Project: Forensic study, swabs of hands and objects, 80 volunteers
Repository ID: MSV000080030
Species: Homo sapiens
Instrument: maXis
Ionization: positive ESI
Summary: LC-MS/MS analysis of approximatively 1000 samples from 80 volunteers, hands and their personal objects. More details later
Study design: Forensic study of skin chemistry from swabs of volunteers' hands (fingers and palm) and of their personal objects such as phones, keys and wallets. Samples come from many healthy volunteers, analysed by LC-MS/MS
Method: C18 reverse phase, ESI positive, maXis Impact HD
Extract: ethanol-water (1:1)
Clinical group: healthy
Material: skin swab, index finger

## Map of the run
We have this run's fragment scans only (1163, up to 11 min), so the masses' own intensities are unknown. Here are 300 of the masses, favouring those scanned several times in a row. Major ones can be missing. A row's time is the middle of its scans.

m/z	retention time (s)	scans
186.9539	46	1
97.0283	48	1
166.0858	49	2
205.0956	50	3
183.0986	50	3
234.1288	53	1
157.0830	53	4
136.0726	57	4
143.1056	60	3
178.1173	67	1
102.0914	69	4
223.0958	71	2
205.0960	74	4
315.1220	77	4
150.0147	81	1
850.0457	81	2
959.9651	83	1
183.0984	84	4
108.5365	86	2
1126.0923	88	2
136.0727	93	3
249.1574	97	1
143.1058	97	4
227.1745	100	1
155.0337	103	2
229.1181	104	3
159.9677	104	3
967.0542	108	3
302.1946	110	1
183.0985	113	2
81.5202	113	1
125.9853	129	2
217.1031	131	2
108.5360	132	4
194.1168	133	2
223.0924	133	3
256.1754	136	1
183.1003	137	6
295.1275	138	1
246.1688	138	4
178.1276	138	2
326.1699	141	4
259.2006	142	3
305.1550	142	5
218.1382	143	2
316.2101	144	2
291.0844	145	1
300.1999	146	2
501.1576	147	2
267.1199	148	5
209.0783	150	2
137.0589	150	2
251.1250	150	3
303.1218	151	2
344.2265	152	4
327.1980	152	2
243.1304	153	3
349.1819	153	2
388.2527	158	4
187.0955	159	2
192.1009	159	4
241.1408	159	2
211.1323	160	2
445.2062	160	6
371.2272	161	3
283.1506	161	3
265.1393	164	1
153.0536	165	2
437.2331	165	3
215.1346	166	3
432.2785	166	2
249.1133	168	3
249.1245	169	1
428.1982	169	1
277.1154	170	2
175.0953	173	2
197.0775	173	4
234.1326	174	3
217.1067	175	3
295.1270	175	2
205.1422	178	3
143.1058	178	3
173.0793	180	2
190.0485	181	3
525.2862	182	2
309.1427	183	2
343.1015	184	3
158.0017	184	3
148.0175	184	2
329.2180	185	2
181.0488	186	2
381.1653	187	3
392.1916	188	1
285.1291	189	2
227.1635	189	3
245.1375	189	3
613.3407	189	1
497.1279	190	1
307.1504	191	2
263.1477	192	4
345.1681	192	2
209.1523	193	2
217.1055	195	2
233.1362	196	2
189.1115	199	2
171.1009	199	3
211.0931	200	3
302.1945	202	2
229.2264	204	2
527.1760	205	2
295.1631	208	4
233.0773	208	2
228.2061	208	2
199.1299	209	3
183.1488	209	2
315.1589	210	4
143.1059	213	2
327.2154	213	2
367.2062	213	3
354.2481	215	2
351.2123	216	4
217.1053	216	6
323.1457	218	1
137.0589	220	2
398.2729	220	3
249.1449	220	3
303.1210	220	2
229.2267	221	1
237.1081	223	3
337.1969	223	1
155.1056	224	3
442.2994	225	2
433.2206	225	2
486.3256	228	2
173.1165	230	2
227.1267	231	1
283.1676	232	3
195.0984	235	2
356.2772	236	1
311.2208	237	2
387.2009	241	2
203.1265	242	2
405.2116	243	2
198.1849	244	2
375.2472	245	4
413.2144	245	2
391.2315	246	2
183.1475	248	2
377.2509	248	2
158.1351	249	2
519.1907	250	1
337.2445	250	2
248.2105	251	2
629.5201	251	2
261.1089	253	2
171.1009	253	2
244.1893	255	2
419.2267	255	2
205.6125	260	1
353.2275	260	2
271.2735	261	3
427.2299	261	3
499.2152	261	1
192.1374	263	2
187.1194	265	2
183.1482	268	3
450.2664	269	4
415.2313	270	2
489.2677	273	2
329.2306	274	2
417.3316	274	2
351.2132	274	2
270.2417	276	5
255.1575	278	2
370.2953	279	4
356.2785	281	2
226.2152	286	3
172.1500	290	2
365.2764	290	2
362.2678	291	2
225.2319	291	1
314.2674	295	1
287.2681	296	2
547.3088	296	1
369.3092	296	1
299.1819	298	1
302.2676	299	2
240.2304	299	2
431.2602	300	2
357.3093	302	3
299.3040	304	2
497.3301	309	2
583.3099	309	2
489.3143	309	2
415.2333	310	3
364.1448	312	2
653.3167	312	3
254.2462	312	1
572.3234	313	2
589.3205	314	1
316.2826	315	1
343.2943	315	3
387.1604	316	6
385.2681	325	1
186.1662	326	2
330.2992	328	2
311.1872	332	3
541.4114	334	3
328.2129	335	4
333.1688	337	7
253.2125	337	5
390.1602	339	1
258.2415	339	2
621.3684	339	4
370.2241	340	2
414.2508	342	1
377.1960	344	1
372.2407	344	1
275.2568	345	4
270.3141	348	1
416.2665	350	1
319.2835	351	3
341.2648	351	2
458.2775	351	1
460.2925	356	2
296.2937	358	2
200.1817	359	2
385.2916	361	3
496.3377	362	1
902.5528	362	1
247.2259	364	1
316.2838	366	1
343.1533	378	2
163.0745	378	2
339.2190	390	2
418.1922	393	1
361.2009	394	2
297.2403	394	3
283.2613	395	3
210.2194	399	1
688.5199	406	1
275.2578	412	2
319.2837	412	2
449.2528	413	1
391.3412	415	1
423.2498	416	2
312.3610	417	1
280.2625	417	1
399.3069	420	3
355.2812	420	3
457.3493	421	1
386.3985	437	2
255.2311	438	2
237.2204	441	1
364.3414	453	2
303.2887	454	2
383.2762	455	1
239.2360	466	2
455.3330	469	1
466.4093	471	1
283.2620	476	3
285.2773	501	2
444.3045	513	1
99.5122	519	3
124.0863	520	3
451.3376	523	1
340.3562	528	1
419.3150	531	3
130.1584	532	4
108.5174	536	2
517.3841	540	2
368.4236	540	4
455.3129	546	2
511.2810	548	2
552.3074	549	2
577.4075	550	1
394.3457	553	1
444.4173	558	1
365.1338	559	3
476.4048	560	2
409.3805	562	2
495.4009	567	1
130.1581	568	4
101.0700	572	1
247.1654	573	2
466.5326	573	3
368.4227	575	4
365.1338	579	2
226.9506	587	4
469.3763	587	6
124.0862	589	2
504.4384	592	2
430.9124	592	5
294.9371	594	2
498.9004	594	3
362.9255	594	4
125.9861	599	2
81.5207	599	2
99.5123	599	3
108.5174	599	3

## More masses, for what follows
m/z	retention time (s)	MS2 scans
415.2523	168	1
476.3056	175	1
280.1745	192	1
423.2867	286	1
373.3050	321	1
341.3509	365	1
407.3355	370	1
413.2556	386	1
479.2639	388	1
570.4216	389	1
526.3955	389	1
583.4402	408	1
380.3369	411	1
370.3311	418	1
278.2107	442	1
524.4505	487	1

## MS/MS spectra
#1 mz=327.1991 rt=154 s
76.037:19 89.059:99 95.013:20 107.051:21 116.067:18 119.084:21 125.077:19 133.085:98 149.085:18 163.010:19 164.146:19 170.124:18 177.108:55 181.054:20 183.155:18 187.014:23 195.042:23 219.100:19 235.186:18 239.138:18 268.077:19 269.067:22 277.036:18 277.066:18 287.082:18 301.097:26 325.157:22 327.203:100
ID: Tentatively heptaethylene glycol, OCCOCCOCCOCCOCCOCCOCCO (C14H30O8, [M+H]+). Some main peaks are unassigned, so the spectrum may be mixed.

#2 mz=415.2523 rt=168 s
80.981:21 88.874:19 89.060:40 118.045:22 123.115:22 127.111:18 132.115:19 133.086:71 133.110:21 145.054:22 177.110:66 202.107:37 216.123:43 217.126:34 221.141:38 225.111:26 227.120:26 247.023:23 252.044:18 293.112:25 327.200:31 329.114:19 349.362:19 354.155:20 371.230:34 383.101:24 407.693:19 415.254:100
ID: Tentatively Nonaethylene glycol, OCCOCCOCCOCCOCCOCCOCCOCCOCCO (C18H38O10, [M+H]+). Some main peaks are unassigned, so the spectrum may be mixed.

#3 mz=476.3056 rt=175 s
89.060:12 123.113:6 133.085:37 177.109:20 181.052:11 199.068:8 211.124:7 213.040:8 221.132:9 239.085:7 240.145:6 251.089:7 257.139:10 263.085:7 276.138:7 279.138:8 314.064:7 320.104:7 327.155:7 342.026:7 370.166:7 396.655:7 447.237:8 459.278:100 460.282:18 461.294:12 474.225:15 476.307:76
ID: [M+NH4]+ of C20H42O11, probably decaethylene glycol, OCCOCCOCCOCCOCCOCCOCCOCCOCCOCCO. Estimated probability 0.80.
Annotated peaks:
- 476.307 C20H46NO11+ precursor
- 459.278 C20H43O11+ (loss of NH3)
- 257.139 C13H21O5+
- 251.089 C13H15O5+
- 240.145 C9H22NO6+
- 221.132 C17H17+
- 133.085 C6H13O3+ from *CCOCCOCCO
- 89.060 C4H9O2+ from *CCOCCO
Candidates for C20H42O11 [M+NH4]+, with the chance of each:
- decaethylene glycol, OCCOCCOCCOCCOCCOCCOCCOCCOCCOCCO: 80%
- not listed: 20%

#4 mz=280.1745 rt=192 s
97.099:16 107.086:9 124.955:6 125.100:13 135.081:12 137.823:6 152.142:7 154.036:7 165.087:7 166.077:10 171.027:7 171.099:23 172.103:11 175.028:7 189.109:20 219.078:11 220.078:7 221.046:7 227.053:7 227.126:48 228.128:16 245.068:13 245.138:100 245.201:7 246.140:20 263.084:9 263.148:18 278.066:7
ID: Probably MG 9:1;O2, C12H22O6, as [M+NH4]+. Estimated probability 0.71.
Annotated peaks:
- 263.148 C12H23O6+ (loss of NH3)
- 245.138 C12H21O5+ (loss of H2O + NH3)
- 227.126 C12H19O4+ (loss of 2 H2O + NH3)
- 135.081 C9H11O+
- 107.086 C8H11+

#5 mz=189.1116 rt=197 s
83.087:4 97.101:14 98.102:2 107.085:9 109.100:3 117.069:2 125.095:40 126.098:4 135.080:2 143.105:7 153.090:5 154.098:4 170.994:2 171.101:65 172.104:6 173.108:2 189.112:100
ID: Azelaic acid, C9H16O4, [M+H]+, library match (level 2). SMILES O=C(O)CCCCCCCC(=O)O.
Annotated peaks:
- 189.112 C9H17O4+ precursor
- 171.101 C9H15O3+ (loss of H2O)
- 153.090 C9H13O2+ (loss of 2 H2O)
- 143.105 C8H15O2+ (loss of CH2O2)
- 135.080 C9H11O+ (loss of 3 H2O)
- 125.095 C8H13O+ (loss of CH2O2 + H2O)
- 107.085 C8H11+
- 97.101 C7H13+ (loss of C2H4O4)

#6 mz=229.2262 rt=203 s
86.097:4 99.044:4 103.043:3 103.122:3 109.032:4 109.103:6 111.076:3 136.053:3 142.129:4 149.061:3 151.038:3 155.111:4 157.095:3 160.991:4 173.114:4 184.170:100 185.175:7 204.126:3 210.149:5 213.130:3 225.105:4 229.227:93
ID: Tentatively N-[3-(dimethylamino)propyl]octanamide, CCCCCCCC(=O)NCCCN(C)C (C13H28N2O, [M+H]+). This scan alone may not settle the call. Estimated probability 0.69.
Annotated peaks:
- 229.227 C13H29N2O+ precursor
- 184.170 C11H22NO+ (loss of C2H7N)
Candidates for C13H28N2O [M+H]+, with the chance of each:
- N-[3-(dimethylamino)propyl]octanamide, CCCCCCCC(=O)NCCCN(C)C: 69%
- not listed: 31%

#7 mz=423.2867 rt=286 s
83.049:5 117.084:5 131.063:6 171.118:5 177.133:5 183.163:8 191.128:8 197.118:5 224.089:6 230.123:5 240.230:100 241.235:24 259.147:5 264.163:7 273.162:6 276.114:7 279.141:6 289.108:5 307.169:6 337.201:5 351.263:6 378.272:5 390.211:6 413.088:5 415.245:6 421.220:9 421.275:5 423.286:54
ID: [M+H]+ of C20H42N2O5S; probably CCCCCCCCCCCC(=O)NCCC[N+](C)(C)CC(O)CS(=O)(=O)[O-] or a near isomer. Estimated probability 0.71.
Annotated peaks:
- 423.286 C20H43N2O5S+ precursor
- 351.263 C20H35N2O3+
- 337.201 C16H33O5S+ (loss of C4H10N2)
- 307.169 C13H27N2O4S+
- 264.163 C12H26NO3S+
- 240.230 C15H30NO+
- 191.128 C9H19O4+
- 131.063 C5H11N2S+
- 83.049 C5H7O+

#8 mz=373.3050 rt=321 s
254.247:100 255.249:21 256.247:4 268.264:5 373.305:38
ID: Tentatively CCCCCCCCCCCCCC(=O)NCCN(CCO)CC(=O)O or a related isomer (C20H40N2O4, [M+H]+). Estimated probability 0.58.
Annotated peaks:
- 373.305 C20H41N2O4+ precursor
- 268.264 C17H34NO+
- 254.247 C16H32NO+

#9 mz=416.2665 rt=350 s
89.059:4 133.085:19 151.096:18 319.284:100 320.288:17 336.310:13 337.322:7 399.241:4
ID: Tentatively 2-[2-(2-dodecoxyethoxy)ethoxy]ethyl hydrogen sulfate, CCCCCCCCCCCCOCCOCCOCCOS(=O)(=O)O or a related isomer (C18H38O7S, [M+NH4]+). Estimated probability 0.60.
Annotated peaks:
- 399.241 C18H39O7S+ (loss of NH3)
- 319.284 C18H39O4+ (loss of H3NO3S)
- 151.096 C6H15O4+
- 133.085 C6H13O3+
- 89.059 C4H9O2+

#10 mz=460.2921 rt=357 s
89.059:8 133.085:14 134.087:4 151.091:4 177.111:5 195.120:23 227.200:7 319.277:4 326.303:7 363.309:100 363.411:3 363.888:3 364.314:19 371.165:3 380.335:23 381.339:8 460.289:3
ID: Tentatively CCCCCCCCCCCCOCCOCCOCCOCCOS(=O)(=O)O or a related isomer (C20H42O8S, [M+NH4]+). Estimated probability 0.62.
Annotated peaks:
- 460.289 C20H46NO8S+ precursor
- 363.309 C20H43O5+ (loss of H3NO3S)
- 227.200 C14H27O2+
- 195.120 C12H19S+
- 177.111 C8H17O4+
- 133.085 C6H13O3+
- 89.059 C4H9O2+

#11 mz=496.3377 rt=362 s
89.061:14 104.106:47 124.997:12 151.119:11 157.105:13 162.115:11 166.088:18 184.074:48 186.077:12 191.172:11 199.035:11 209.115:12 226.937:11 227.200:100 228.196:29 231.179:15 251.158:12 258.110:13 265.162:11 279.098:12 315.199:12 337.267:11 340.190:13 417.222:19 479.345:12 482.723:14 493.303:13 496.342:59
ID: lysophosphatidylcholine; LPC 16:0; C24H50NO7P; [M+H]+. Branching and the place of the chain on the backbone are not determined.
Annotated peaks:
- 496.342 C24H51NO7P+ precursor
- 258.110 C8H21NO6P+
- 228.196 C13H26NO2+
- 227.200 C14H27O2+
- 209.115 C12H17O3+
- 199.035 C5H12O6P+
- 104.106 C5H14NO+

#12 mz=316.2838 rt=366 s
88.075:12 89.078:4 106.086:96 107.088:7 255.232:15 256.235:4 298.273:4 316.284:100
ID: [M+H]+ of C18H37NO3; probably N,N-bis(2-hydroxyethyl)tetradecanamide, CCCCCCCCCCCCCC(=O)N(CCO)CCO or a near isomer. Estimated probability 0.71.
Annotated peaks:
- 316.284 C18H38NO3+ precursor
- 255.232 C16H31O2+ (loss of C2H7NO)
- 106.086 C4H12NO2+
- 88.075 C4H10NO+

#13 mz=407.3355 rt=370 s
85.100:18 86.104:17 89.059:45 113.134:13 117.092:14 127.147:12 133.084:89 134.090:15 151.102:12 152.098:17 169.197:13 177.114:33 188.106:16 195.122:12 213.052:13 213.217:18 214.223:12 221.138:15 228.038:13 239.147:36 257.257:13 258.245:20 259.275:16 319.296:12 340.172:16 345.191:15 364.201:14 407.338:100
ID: Tentatively Laureth-5, CCCCCCCCCCCCOCCOCCOCCOCCOCCO or a related isomer (C22H46O6, [M+H]+).

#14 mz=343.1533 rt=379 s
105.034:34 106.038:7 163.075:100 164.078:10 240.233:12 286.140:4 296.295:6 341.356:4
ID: Tentatively Di(propylene glycol) dibenzoate, CC(COCC(C)OC(=O)c1ccccc1)OC(=O)c1ccccc1 or a related isomer (C20H22O5, [M+H]+). This scan alone may not settle the call. Estimated probability 0.68.
Annotated peaks:
- 163.075 C10H11O2+
- 105.034 C7H5O+
Candidates for C20H22O5 [M+H]+, with the chance of each:
- Di(propylene glycol) dibenzoate, CC(COCC(C)OC(=O)c1ccccc1)OC(=O)c1ccccc1: 49%
- 2-(2-benzoyloxypropoxy)propyl benzoate, CC(COC(=O)c1ccccc1)OCC(C)OC(=O)c1ccccc1: 7%
- 3-(3-benzoyloxypropoxy)propyl benzoate, O=C(OCCCOCCCOC(=O)c1ccccc1)c1ccccc1: 6%
- not listed: 38%

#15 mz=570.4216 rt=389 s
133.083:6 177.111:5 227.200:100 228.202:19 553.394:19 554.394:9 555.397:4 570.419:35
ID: [M+NH4]+ of C28H56O10; probably CCCCCCCCCCCC(=O)OCCOCCOCCOCCOCCOCCOCCOCCO or a near isomer. Estimated probability 0.72. Class: Fatty Acyls.
Annotated peaks:
- 570.419 C28H60NO10+ precursor
- 553.394 C28H57O10+ (loss of NH3)
- 227.200 C14H27O2+
- 177.111 C8H17O4+

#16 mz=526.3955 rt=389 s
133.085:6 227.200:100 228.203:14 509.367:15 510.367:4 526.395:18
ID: [M+NH4]+ of C26H52O9; probably CCCCCCCCCCCC(=O)OCCOCCOCCOCCOCCOCCOCCO or a near isomer. Estimated probability 0.72.
Annotated peaks:
- 526.395 C26H56NO9+ precursor
- 509.367 C26H53O9+ (loss of NH3)
- 227.200 C14H27O2+
- 133.085 C6H13O3+

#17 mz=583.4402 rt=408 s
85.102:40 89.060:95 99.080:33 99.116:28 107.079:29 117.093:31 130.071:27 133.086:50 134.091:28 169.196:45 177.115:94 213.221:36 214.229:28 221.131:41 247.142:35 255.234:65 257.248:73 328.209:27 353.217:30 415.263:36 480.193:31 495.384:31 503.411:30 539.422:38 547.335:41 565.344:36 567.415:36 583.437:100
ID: Tentatively Polidocanol, CCCCCCCCCCCCOCCOCCOCCOCCOCCOCCOCCOCCOCCO or a related isomer (C30H62O10, [M+H]+).

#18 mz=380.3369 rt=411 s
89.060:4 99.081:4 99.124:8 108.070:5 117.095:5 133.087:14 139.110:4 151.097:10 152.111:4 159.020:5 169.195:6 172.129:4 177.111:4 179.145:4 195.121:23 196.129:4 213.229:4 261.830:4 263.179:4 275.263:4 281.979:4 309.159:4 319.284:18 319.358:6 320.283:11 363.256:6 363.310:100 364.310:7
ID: Tentatively 3,6,9,12-Tetraoxatetracosan-1-ol, CCCCCCCCCCCCOCCOCCOCCOCCO or a related isomer (C20H42O5, [M+NH4]+). Estimated probability 0.54.
Annotated peaks:
- 363.310 C20H43O5+ (loss of NH3)
- 319.284 C18H39O4+ (loss of C2H7NO)
- 169.195 C12H25+
- 151.097 C6H15O4+
- 99.081 C6H11O+

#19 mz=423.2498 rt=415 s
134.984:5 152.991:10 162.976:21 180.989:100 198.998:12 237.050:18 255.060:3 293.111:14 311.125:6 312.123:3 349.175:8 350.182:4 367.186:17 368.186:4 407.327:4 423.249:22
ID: [M+H]+ of C20H39O7P, probably dibutyl 2-dibutoxyphosphorylbutanedioate, CCCCOC(=O)CC(C(=O)OCCCC)P(=O)(OCCCC)OCCCC. Estimated probability 0.75.
Annotated peaks:
- 423.249 C20H40O7P+ precursor
- 367.186 C16H32O7P+ (loss of C4H8)
- 349.175 C16H30O6P+ (loss of C4H10O)
- 311.125 C12H24O7P+
- 237.050 C8H14O6P+
- 180.989 C4H6O6P+
- 134.984 C3H4O4P+
Candidates for C20H39O7P [M+H]+, with the chance of each:
- dibutyl 2-dibutoxyphosphorylbutanedioate, CCCCOC(=O)CC(C(=O)OCCCC)P(=O)(OCCCC)OCCCC: 75%
- not listed: 25%

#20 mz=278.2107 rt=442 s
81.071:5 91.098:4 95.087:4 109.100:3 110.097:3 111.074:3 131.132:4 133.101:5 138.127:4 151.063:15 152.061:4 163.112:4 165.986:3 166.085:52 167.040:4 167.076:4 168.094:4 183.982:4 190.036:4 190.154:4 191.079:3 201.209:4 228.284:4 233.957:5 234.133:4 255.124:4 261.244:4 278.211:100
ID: Tentatively 2-Ethylhexyl 4-(dimethylamino)benzoate, CCCCC(CC)COC(=O)c1ccc(N(C)C)cc1 (C17H27NO2, [M+H]+). Estimated probability 0.56.
Annotated peaks:
- 278.211 C17H28NO2+ precursor
- 166.085 C9H12NO2+
- 163.112 C11H15O+
- 151.063 C8H9NO2+•
- 138.127 C9H16N+
- 133.101 C10H13+
- 109.100 C8H13+
- 81.071 C6H9+
Candidates for C17H27NO2 [M+H]+, with the chance of each:
- 2-Ethylhexyl 4-(dimethylamino)benzoate, CCCCC(CC)COC(=O)c1ccc(N(C)C)cc1: 56%
- Terbucarb, CNC(=O)Oc1c(C(C)(C)C)cc(C)cc1C(C)(C)C: 26%
- octyl 4-(dimethylamino)benzoate, CCCCCCCCOC(=O)c1ccc(N(C)C)cc1: 4%
- not listed: 14%

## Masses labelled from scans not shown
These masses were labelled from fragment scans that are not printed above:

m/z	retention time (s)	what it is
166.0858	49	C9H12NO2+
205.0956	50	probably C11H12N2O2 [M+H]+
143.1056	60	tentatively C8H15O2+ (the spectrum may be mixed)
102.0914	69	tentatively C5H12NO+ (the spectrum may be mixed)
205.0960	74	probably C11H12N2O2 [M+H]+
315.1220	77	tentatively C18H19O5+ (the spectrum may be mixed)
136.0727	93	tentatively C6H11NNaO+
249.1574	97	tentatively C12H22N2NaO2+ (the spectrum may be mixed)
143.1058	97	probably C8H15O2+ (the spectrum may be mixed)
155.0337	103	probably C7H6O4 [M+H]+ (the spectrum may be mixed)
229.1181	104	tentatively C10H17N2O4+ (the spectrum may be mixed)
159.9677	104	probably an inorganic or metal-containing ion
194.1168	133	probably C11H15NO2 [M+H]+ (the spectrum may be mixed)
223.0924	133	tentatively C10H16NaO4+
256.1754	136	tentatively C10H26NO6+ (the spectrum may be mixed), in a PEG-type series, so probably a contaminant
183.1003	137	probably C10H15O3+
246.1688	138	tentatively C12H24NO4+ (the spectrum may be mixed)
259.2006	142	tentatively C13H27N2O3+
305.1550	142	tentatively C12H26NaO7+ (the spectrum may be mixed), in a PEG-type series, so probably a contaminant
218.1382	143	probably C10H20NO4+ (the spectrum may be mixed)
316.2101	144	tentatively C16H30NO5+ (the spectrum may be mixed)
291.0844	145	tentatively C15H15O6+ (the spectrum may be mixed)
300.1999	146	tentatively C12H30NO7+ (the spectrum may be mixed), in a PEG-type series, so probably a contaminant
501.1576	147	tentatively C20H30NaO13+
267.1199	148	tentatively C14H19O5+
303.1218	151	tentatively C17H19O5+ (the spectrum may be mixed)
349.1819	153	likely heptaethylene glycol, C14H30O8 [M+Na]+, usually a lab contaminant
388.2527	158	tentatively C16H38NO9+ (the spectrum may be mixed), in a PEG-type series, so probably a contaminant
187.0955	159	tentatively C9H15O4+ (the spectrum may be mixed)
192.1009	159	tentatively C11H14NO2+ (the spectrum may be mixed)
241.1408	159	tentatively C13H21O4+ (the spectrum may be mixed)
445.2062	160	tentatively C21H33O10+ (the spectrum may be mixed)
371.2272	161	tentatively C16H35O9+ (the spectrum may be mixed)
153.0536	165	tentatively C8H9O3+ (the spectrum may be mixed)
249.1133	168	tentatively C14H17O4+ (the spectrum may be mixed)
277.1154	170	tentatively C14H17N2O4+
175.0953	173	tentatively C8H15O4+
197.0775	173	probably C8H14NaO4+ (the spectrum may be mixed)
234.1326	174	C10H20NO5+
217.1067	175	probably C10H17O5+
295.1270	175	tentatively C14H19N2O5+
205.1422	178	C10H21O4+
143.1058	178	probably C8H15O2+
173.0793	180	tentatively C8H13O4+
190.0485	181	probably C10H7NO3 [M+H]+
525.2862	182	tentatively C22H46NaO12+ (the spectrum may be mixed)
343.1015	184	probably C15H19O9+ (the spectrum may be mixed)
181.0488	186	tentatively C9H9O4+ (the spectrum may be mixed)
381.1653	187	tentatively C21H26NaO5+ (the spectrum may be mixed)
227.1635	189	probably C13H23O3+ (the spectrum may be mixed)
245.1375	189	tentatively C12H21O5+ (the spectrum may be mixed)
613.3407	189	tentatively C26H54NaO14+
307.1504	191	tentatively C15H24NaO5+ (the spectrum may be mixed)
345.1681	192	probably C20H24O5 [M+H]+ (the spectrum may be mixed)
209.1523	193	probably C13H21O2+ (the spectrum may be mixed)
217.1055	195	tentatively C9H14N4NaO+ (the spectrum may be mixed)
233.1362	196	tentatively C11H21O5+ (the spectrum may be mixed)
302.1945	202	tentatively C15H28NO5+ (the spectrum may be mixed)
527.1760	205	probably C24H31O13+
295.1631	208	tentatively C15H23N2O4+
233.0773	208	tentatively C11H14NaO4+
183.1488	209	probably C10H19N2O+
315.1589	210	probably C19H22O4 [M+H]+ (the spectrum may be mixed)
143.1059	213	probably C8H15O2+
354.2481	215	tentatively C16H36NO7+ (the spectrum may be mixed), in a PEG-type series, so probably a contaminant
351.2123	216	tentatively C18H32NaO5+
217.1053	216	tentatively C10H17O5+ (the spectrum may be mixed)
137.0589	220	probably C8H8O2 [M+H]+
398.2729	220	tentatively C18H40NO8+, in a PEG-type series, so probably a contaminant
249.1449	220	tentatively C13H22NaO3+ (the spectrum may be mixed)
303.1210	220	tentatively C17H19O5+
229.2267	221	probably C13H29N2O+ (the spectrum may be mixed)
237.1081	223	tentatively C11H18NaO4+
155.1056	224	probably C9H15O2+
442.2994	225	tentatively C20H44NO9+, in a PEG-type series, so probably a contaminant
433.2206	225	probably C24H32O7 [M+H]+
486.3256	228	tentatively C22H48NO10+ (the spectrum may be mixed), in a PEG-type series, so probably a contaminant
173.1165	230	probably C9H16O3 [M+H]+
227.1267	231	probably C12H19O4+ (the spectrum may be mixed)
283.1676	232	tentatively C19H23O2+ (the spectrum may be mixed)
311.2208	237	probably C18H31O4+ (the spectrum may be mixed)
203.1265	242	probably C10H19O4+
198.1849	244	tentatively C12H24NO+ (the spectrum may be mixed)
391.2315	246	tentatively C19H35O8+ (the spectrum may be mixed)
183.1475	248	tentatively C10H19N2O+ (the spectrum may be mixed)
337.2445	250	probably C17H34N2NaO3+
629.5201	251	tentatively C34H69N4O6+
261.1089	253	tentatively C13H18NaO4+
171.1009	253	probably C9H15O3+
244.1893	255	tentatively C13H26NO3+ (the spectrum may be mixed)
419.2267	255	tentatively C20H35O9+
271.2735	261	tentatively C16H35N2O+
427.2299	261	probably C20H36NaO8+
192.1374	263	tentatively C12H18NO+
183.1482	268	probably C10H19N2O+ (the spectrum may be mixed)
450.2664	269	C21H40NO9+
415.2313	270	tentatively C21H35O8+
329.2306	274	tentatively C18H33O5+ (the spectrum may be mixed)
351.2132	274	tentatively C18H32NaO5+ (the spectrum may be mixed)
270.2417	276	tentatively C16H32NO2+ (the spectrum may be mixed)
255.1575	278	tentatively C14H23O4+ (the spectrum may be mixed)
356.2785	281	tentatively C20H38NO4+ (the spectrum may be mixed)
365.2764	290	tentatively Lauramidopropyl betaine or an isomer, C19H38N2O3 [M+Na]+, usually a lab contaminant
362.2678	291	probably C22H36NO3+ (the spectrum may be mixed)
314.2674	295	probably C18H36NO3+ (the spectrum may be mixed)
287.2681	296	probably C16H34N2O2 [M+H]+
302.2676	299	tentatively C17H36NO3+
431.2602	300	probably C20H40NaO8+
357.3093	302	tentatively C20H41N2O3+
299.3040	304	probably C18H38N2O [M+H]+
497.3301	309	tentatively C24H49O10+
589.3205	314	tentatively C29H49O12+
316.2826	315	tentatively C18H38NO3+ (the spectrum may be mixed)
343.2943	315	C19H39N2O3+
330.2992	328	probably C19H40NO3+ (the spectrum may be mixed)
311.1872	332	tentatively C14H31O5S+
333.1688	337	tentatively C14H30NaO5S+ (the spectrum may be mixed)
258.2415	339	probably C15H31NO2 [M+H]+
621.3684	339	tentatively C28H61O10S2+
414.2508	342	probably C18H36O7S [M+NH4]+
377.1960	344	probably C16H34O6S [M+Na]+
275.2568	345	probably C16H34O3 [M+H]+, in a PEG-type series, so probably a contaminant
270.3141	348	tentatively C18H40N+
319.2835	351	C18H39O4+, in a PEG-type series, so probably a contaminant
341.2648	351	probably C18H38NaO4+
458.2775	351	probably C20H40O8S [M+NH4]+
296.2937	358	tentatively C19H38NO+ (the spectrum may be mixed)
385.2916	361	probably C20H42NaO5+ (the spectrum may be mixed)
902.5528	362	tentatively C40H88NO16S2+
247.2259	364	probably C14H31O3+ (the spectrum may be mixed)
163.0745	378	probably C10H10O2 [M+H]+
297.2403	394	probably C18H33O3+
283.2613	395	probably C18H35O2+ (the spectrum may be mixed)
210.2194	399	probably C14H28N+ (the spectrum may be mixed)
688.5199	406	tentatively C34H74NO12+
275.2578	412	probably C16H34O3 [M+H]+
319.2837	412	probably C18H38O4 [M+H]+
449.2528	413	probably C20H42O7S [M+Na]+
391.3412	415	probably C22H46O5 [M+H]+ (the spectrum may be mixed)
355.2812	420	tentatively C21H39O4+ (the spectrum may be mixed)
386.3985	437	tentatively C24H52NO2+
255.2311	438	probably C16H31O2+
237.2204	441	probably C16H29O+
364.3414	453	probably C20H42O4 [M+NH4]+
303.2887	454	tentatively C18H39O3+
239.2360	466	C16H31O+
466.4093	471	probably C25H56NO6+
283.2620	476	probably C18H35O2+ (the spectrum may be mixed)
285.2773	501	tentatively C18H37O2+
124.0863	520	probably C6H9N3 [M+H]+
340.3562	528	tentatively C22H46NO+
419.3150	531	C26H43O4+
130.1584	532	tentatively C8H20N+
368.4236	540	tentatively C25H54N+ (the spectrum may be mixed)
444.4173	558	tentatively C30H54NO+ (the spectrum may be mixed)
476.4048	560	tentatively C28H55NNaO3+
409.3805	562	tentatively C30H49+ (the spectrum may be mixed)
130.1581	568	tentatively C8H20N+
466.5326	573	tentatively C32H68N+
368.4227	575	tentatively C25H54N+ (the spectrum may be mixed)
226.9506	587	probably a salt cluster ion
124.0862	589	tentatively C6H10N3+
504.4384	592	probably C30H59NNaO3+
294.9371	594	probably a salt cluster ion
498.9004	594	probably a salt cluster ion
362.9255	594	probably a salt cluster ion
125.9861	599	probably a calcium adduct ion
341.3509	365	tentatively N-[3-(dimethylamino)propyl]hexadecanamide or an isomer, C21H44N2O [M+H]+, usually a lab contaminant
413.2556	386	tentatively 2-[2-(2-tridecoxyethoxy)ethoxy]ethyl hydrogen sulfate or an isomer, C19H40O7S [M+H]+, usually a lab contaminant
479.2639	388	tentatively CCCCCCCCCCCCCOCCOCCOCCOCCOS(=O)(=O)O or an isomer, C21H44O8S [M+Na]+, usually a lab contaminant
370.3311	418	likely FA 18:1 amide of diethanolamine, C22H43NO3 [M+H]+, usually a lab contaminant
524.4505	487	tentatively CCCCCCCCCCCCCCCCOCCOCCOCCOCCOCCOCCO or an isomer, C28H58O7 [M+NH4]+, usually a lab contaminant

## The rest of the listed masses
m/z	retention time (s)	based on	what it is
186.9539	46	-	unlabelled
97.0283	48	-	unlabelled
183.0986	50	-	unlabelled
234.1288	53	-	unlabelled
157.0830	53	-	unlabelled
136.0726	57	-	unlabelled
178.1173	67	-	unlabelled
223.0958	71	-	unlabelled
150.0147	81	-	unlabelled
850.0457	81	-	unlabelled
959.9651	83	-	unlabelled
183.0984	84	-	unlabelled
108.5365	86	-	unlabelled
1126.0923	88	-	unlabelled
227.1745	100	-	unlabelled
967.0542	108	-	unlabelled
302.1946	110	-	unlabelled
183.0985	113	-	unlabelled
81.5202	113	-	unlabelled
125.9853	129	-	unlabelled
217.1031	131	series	probably an ethoxylated polymer, in a series with steps of C2H4O
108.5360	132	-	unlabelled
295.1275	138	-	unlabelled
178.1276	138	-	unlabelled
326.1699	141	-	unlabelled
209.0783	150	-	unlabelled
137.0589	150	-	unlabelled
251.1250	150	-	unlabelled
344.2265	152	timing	probably [M+NH4]+ of the molecule that gives 349.1819 (likely heptaethylene glycol), usually a lab contaminant
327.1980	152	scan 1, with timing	probably [M+H]+ of the molecule that gives 349.1819 (likely heptaethylene glycol), usually a lab contaminant
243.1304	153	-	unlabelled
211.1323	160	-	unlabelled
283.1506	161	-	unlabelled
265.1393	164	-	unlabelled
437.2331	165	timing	probably [M+Na]+ of the molecule that gives 415.2523 (tentatively Nonaethylene glycol), usually a lab contaminant
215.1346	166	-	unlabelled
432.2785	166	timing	probably [M+NH4]+ of the molecule that gives 415.2523 (tentatively Nonaethylene glycol), usually a lab contaminant
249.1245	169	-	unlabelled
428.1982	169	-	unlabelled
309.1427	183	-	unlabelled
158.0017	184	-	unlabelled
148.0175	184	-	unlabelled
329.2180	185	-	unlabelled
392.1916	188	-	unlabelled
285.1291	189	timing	probably [M+Na]+ of the molecule that gives 280.1745 (likely MG 9:1;O2)
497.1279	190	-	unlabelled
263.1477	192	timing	probably [M+H]+ of the molecule that gives 280.1745 (likely MG 9:1;O2)
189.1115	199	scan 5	putatively Azelaic acid, C9H16O4 [M+H]+
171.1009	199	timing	probably [M+H-H2O]+ of the molecule that gives 189.1115 (putatively Azelaic acid)
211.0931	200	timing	probably [M+Na]+ of the molecule that gives 189.1115 (putatively Azelaic acid)
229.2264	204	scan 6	tentatively N-[3-(dimethylamino)propyl]octanamide, C13H28N2O [M+H]+, usually a lab contaminant
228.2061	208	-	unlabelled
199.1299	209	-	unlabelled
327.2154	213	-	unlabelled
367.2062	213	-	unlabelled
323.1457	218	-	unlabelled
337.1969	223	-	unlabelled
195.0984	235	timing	probably [M+Na]+ of the molecule that gives 173.1165 (C9H16O3)
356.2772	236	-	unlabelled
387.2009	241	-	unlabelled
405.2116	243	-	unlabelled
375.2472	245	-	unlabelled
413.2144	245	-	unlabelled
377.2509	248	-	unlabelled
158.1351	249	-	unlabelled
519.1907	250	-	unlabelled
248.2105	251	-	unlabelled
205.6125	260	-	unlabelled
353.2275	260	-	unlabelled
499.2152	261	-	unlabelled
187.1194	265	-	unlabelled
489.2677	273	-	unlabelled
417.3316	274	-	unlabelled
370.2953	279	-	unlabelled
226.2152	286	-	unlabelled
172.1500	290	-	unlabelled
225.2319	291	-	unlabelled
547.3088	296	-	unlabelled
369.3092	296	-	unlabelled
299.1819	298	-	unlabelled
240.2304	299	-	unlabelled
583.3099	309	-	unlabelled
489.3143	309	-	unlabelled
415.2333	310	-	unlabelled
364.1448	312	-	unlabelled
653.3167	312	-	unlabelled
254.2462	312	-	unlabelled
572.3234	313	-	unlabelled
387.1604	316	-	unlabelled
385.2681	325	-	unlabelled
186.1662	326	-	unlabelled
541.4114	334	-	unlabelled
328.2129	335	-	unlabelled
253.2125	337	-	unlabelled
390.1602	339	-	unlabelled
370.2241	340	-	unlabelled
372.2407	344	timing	probably [M+NH4]+ of the molecule that gives 377.1960 (C16H34O6S)
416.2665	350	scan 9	tentatively 2-[2-(2-dodecoxyethoxy)ethoxy]ethyl hydrogen sulfate or an isomer, C18H38O7S [M+NH4]+, usually a lab contaminant
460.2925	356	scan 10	tentatively CCCCCCCCCCCCOCCOCCOCCOCCOS(=O)(=O)O or an isomer, C20H42O8S [M+NH4]+, usually a lab contaminant
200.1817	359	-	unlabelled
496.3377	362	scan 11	LPC 16:0, C24H50NO7P [M+H]+
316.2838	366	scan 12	likely N,N-bis(2-hydroxyethyl)tetradecanamide or an isomer, C18H37NO3 [M+H]+, usually a lab contaminant
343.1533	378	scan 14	tentatively Di(propylene glycol) dibenzoate or an isomer, C20H22O5 [M+H]+, usually a lab contaminant
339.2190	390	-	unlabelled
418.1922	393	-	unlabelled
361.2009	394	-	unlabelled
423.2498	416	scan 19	likely dibutyl 2-dibutoxyphosphorylbutanedioate, C20H39O7P [M+H]+, usually a lab contaminant
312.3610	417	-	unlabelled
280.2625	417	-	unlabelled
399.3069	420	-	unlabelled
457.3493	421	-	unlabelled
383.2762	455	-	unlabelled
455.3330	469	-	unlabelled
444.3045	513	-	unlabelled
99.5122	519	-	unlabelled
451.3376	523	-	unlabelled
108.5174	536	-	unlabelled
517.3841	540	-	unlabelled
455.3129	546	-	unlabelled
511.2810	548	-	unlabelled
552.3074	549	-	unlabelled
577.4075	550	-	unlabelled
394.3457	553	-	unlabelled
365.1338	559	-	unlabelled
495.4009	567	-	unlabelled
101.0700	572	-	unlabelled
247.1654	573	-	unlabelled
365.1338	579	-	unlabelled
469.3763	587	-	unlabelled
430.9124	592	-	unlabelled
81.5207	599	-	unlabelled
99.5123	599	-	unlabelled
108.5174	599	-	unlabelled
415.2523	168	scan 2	tentatively Nonaethylene glycol, C18H38O10 [M+H]+ (the spectrum may be mixed), usually a lab contaminant
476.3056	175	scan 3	likely decaethylene glycol, C20H42O11 [M+NH4]+, usually a lab contaminant
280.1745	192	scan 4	likely MG 9:1;O2, C12H22O6 [M+NH4]+
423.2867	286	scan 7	likely CCCCCCCCCCCC(=O)NCCC[N+](C)(C)CC(O)CS(=O)(=O)[O-] or an isomer, C20H42N2O5S [M+H]+, usually a lab contaminant
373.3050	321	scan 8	tentatively CCCCCCCCCCCCCC(=O)NCCN(CCO)CC(=O)O or an isomer, C20H40N2O4 [M+H]+, usually a lab contaminant
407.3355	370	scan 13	tentatively Laureth-5 or an isomer, C22H46O6 [M+H]+, usually a lab contaminant
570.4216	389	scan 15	likely CCCCCCCCCCCC(=O)OCCOCCOCCOCCOCCOCCOCCOCCO or an isomer, C28H56O10 [M+NH4]+, usually a lab contaminant
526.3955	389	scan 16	likely CCCCCCCCCCCC(=O)OCCOCCOCCOCCOCCOCCOCCO or an isomer, C26H52O9 [M+NH4]+, usually a lab contaminant
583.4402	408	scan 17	tentatively Polidocanol or an isomer, C30H62O10 [M+H]+, usually a lab contaminant
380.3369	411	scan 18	tentatively 3,6,9,12-Tetraoxatetracosan-1-ol or an isomer, C20H42O5 [M+NH4]+, usually a lab contaminant
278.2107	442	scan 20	tentatively 2-Ethylhexyl 4-(dimethylamino)benzoate, C17H27NO2 [M+H]+

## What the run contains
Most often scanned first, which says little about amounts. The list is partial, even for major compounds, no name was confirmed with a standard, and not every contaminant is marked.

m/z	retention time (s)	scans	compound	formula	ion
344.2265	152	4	likely heptaethylene glycol, usually a lab contaminant	C14H30O8	probably [M+NH4]+
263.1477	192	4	likely MG 9:1;O2	C12H22O6	probably [M+H]+
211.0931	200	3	putatively Azelaic acid	C9H16O4	probably [M+Na]+
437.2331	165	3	tentatively Nonaethylene glycol (the spectrum may be mixed), usually a lab contaminant	C18H38O10	probably [M+Na]+
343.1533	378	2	tentatively Di(propylene glycol) dibenzoate or an isomer, usually a lab contaminant	C20H22O5	[M+H]+
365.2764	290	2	tentatively Lauramidopropyl betaine or an isomer, usually a lab contaminant	C19H38N2O3	[M+Na]+
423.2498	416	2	likely dibutyl 2-dibutoxyphosphorylbutanedioate, usually a lab contaminant	C20H39O7P	[M+H]+
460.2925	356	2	tentatively CCCCCCCCCCCCOCCOCCOCCOCCOS(=O)(=O)O or an isomer, usually a lab contaminant	C20H42O8S	[M+NH4]+
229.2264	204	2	tentatively N-[3-(dimethylamino)propyl]octanamide, usually a lab contaminant	C13H28N2O	[M+H]+
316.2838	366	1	likely N,N-bis(2-hydroxyethyl)tetradecanamide or an isomer, usually a lab contaminant	C18H37NO3	[M+H]+
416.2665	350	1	tentatively 2-[2-(2-dodecoxyethoxy)ethoxy]ethyl hydrogen sulfate or an isomer, usually a lab contaminant	C18H38O7S	[M+NH4]+
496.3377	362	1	LPC 16:0	C24H50NO7P	[M+H]+
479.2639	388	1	tentatively CCCCCCCCCCCCCOCCOCCOCCOCCOS(=O)(=O)O or an isomer, usually a lab contaminant	C21H44O8S	[M+Na]+
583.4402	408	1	tentatively Polidocanol or an isomer, usually a lab contaminant	C30H62O10	[M+H]+
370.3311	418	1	likely FA 18:1 amide of diethanolamine, usually a lab contaminant	C22H43NO3	[M+H]+
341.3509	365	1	tentatively N-[3-(dimethylamino)propyl]hexadecanamide or an isomer, usually a lab contaminant	C21H44N2O	[M+H]+
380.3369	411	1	tentatively 3,6,9,12-Tetraoxatetracosan-1-ol or an isomer, usually a lab contaminant	C20H42O5	[M+NH4]+
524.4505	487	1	tentatively CCCCCCCCCCCCCCCCOCCOCCOCCOCCOCCOCCO or an isomer, usually a lab contaminant	C28H58O7	[M+NH4]+
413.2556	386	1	tentatively 2-[2-(2-tridecoxyethoxy)ethoxy]ethyl hydrogen sulfate or an isomer, usually a lab contaminant	C19H40O7S	[M+H]+
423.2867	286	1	likely CCCCCCCCCCCC(=O)NCCC[N+](C)(C)CC(O)CS(=O)(=O)[O-] or an isomer, usually a lab contaminant	C20H42N2O5S	[M+H]+
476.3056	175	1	likely decaethylene glycol, usually a lab contaminant	C20H42O11	[M+NH4]+
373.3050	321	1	tentatively CCCCCCCCCCCCCC(=O)NCCN(CCO)CC(=O)O or an isomer, usually a lab contaminant	C20H40N2O4	[M+H]+
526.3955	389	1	likely CCCCCCCCCCCC(=O)OCCOCCOCCOCCOCCOCCOCCO or an isomer, usually a lab contaminant	C26H52O9	[M+NH4]+
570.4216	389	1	likely CCCCCCCCCCCC(=O)OCCOCCOCCOCCOCCOCCOCCOCCO or an isomer, usually a lab contaminant	C28H56O10	[M+NH4]+
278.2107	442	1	tentatively 2-Ethylhexyl 4-(dimethylamino)benzoate	C17H27NO2	[M+H]+
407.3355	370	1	tentatively Laureth-5 or an isomer, usually a lab contaminant	C22H46O6	[M+H]+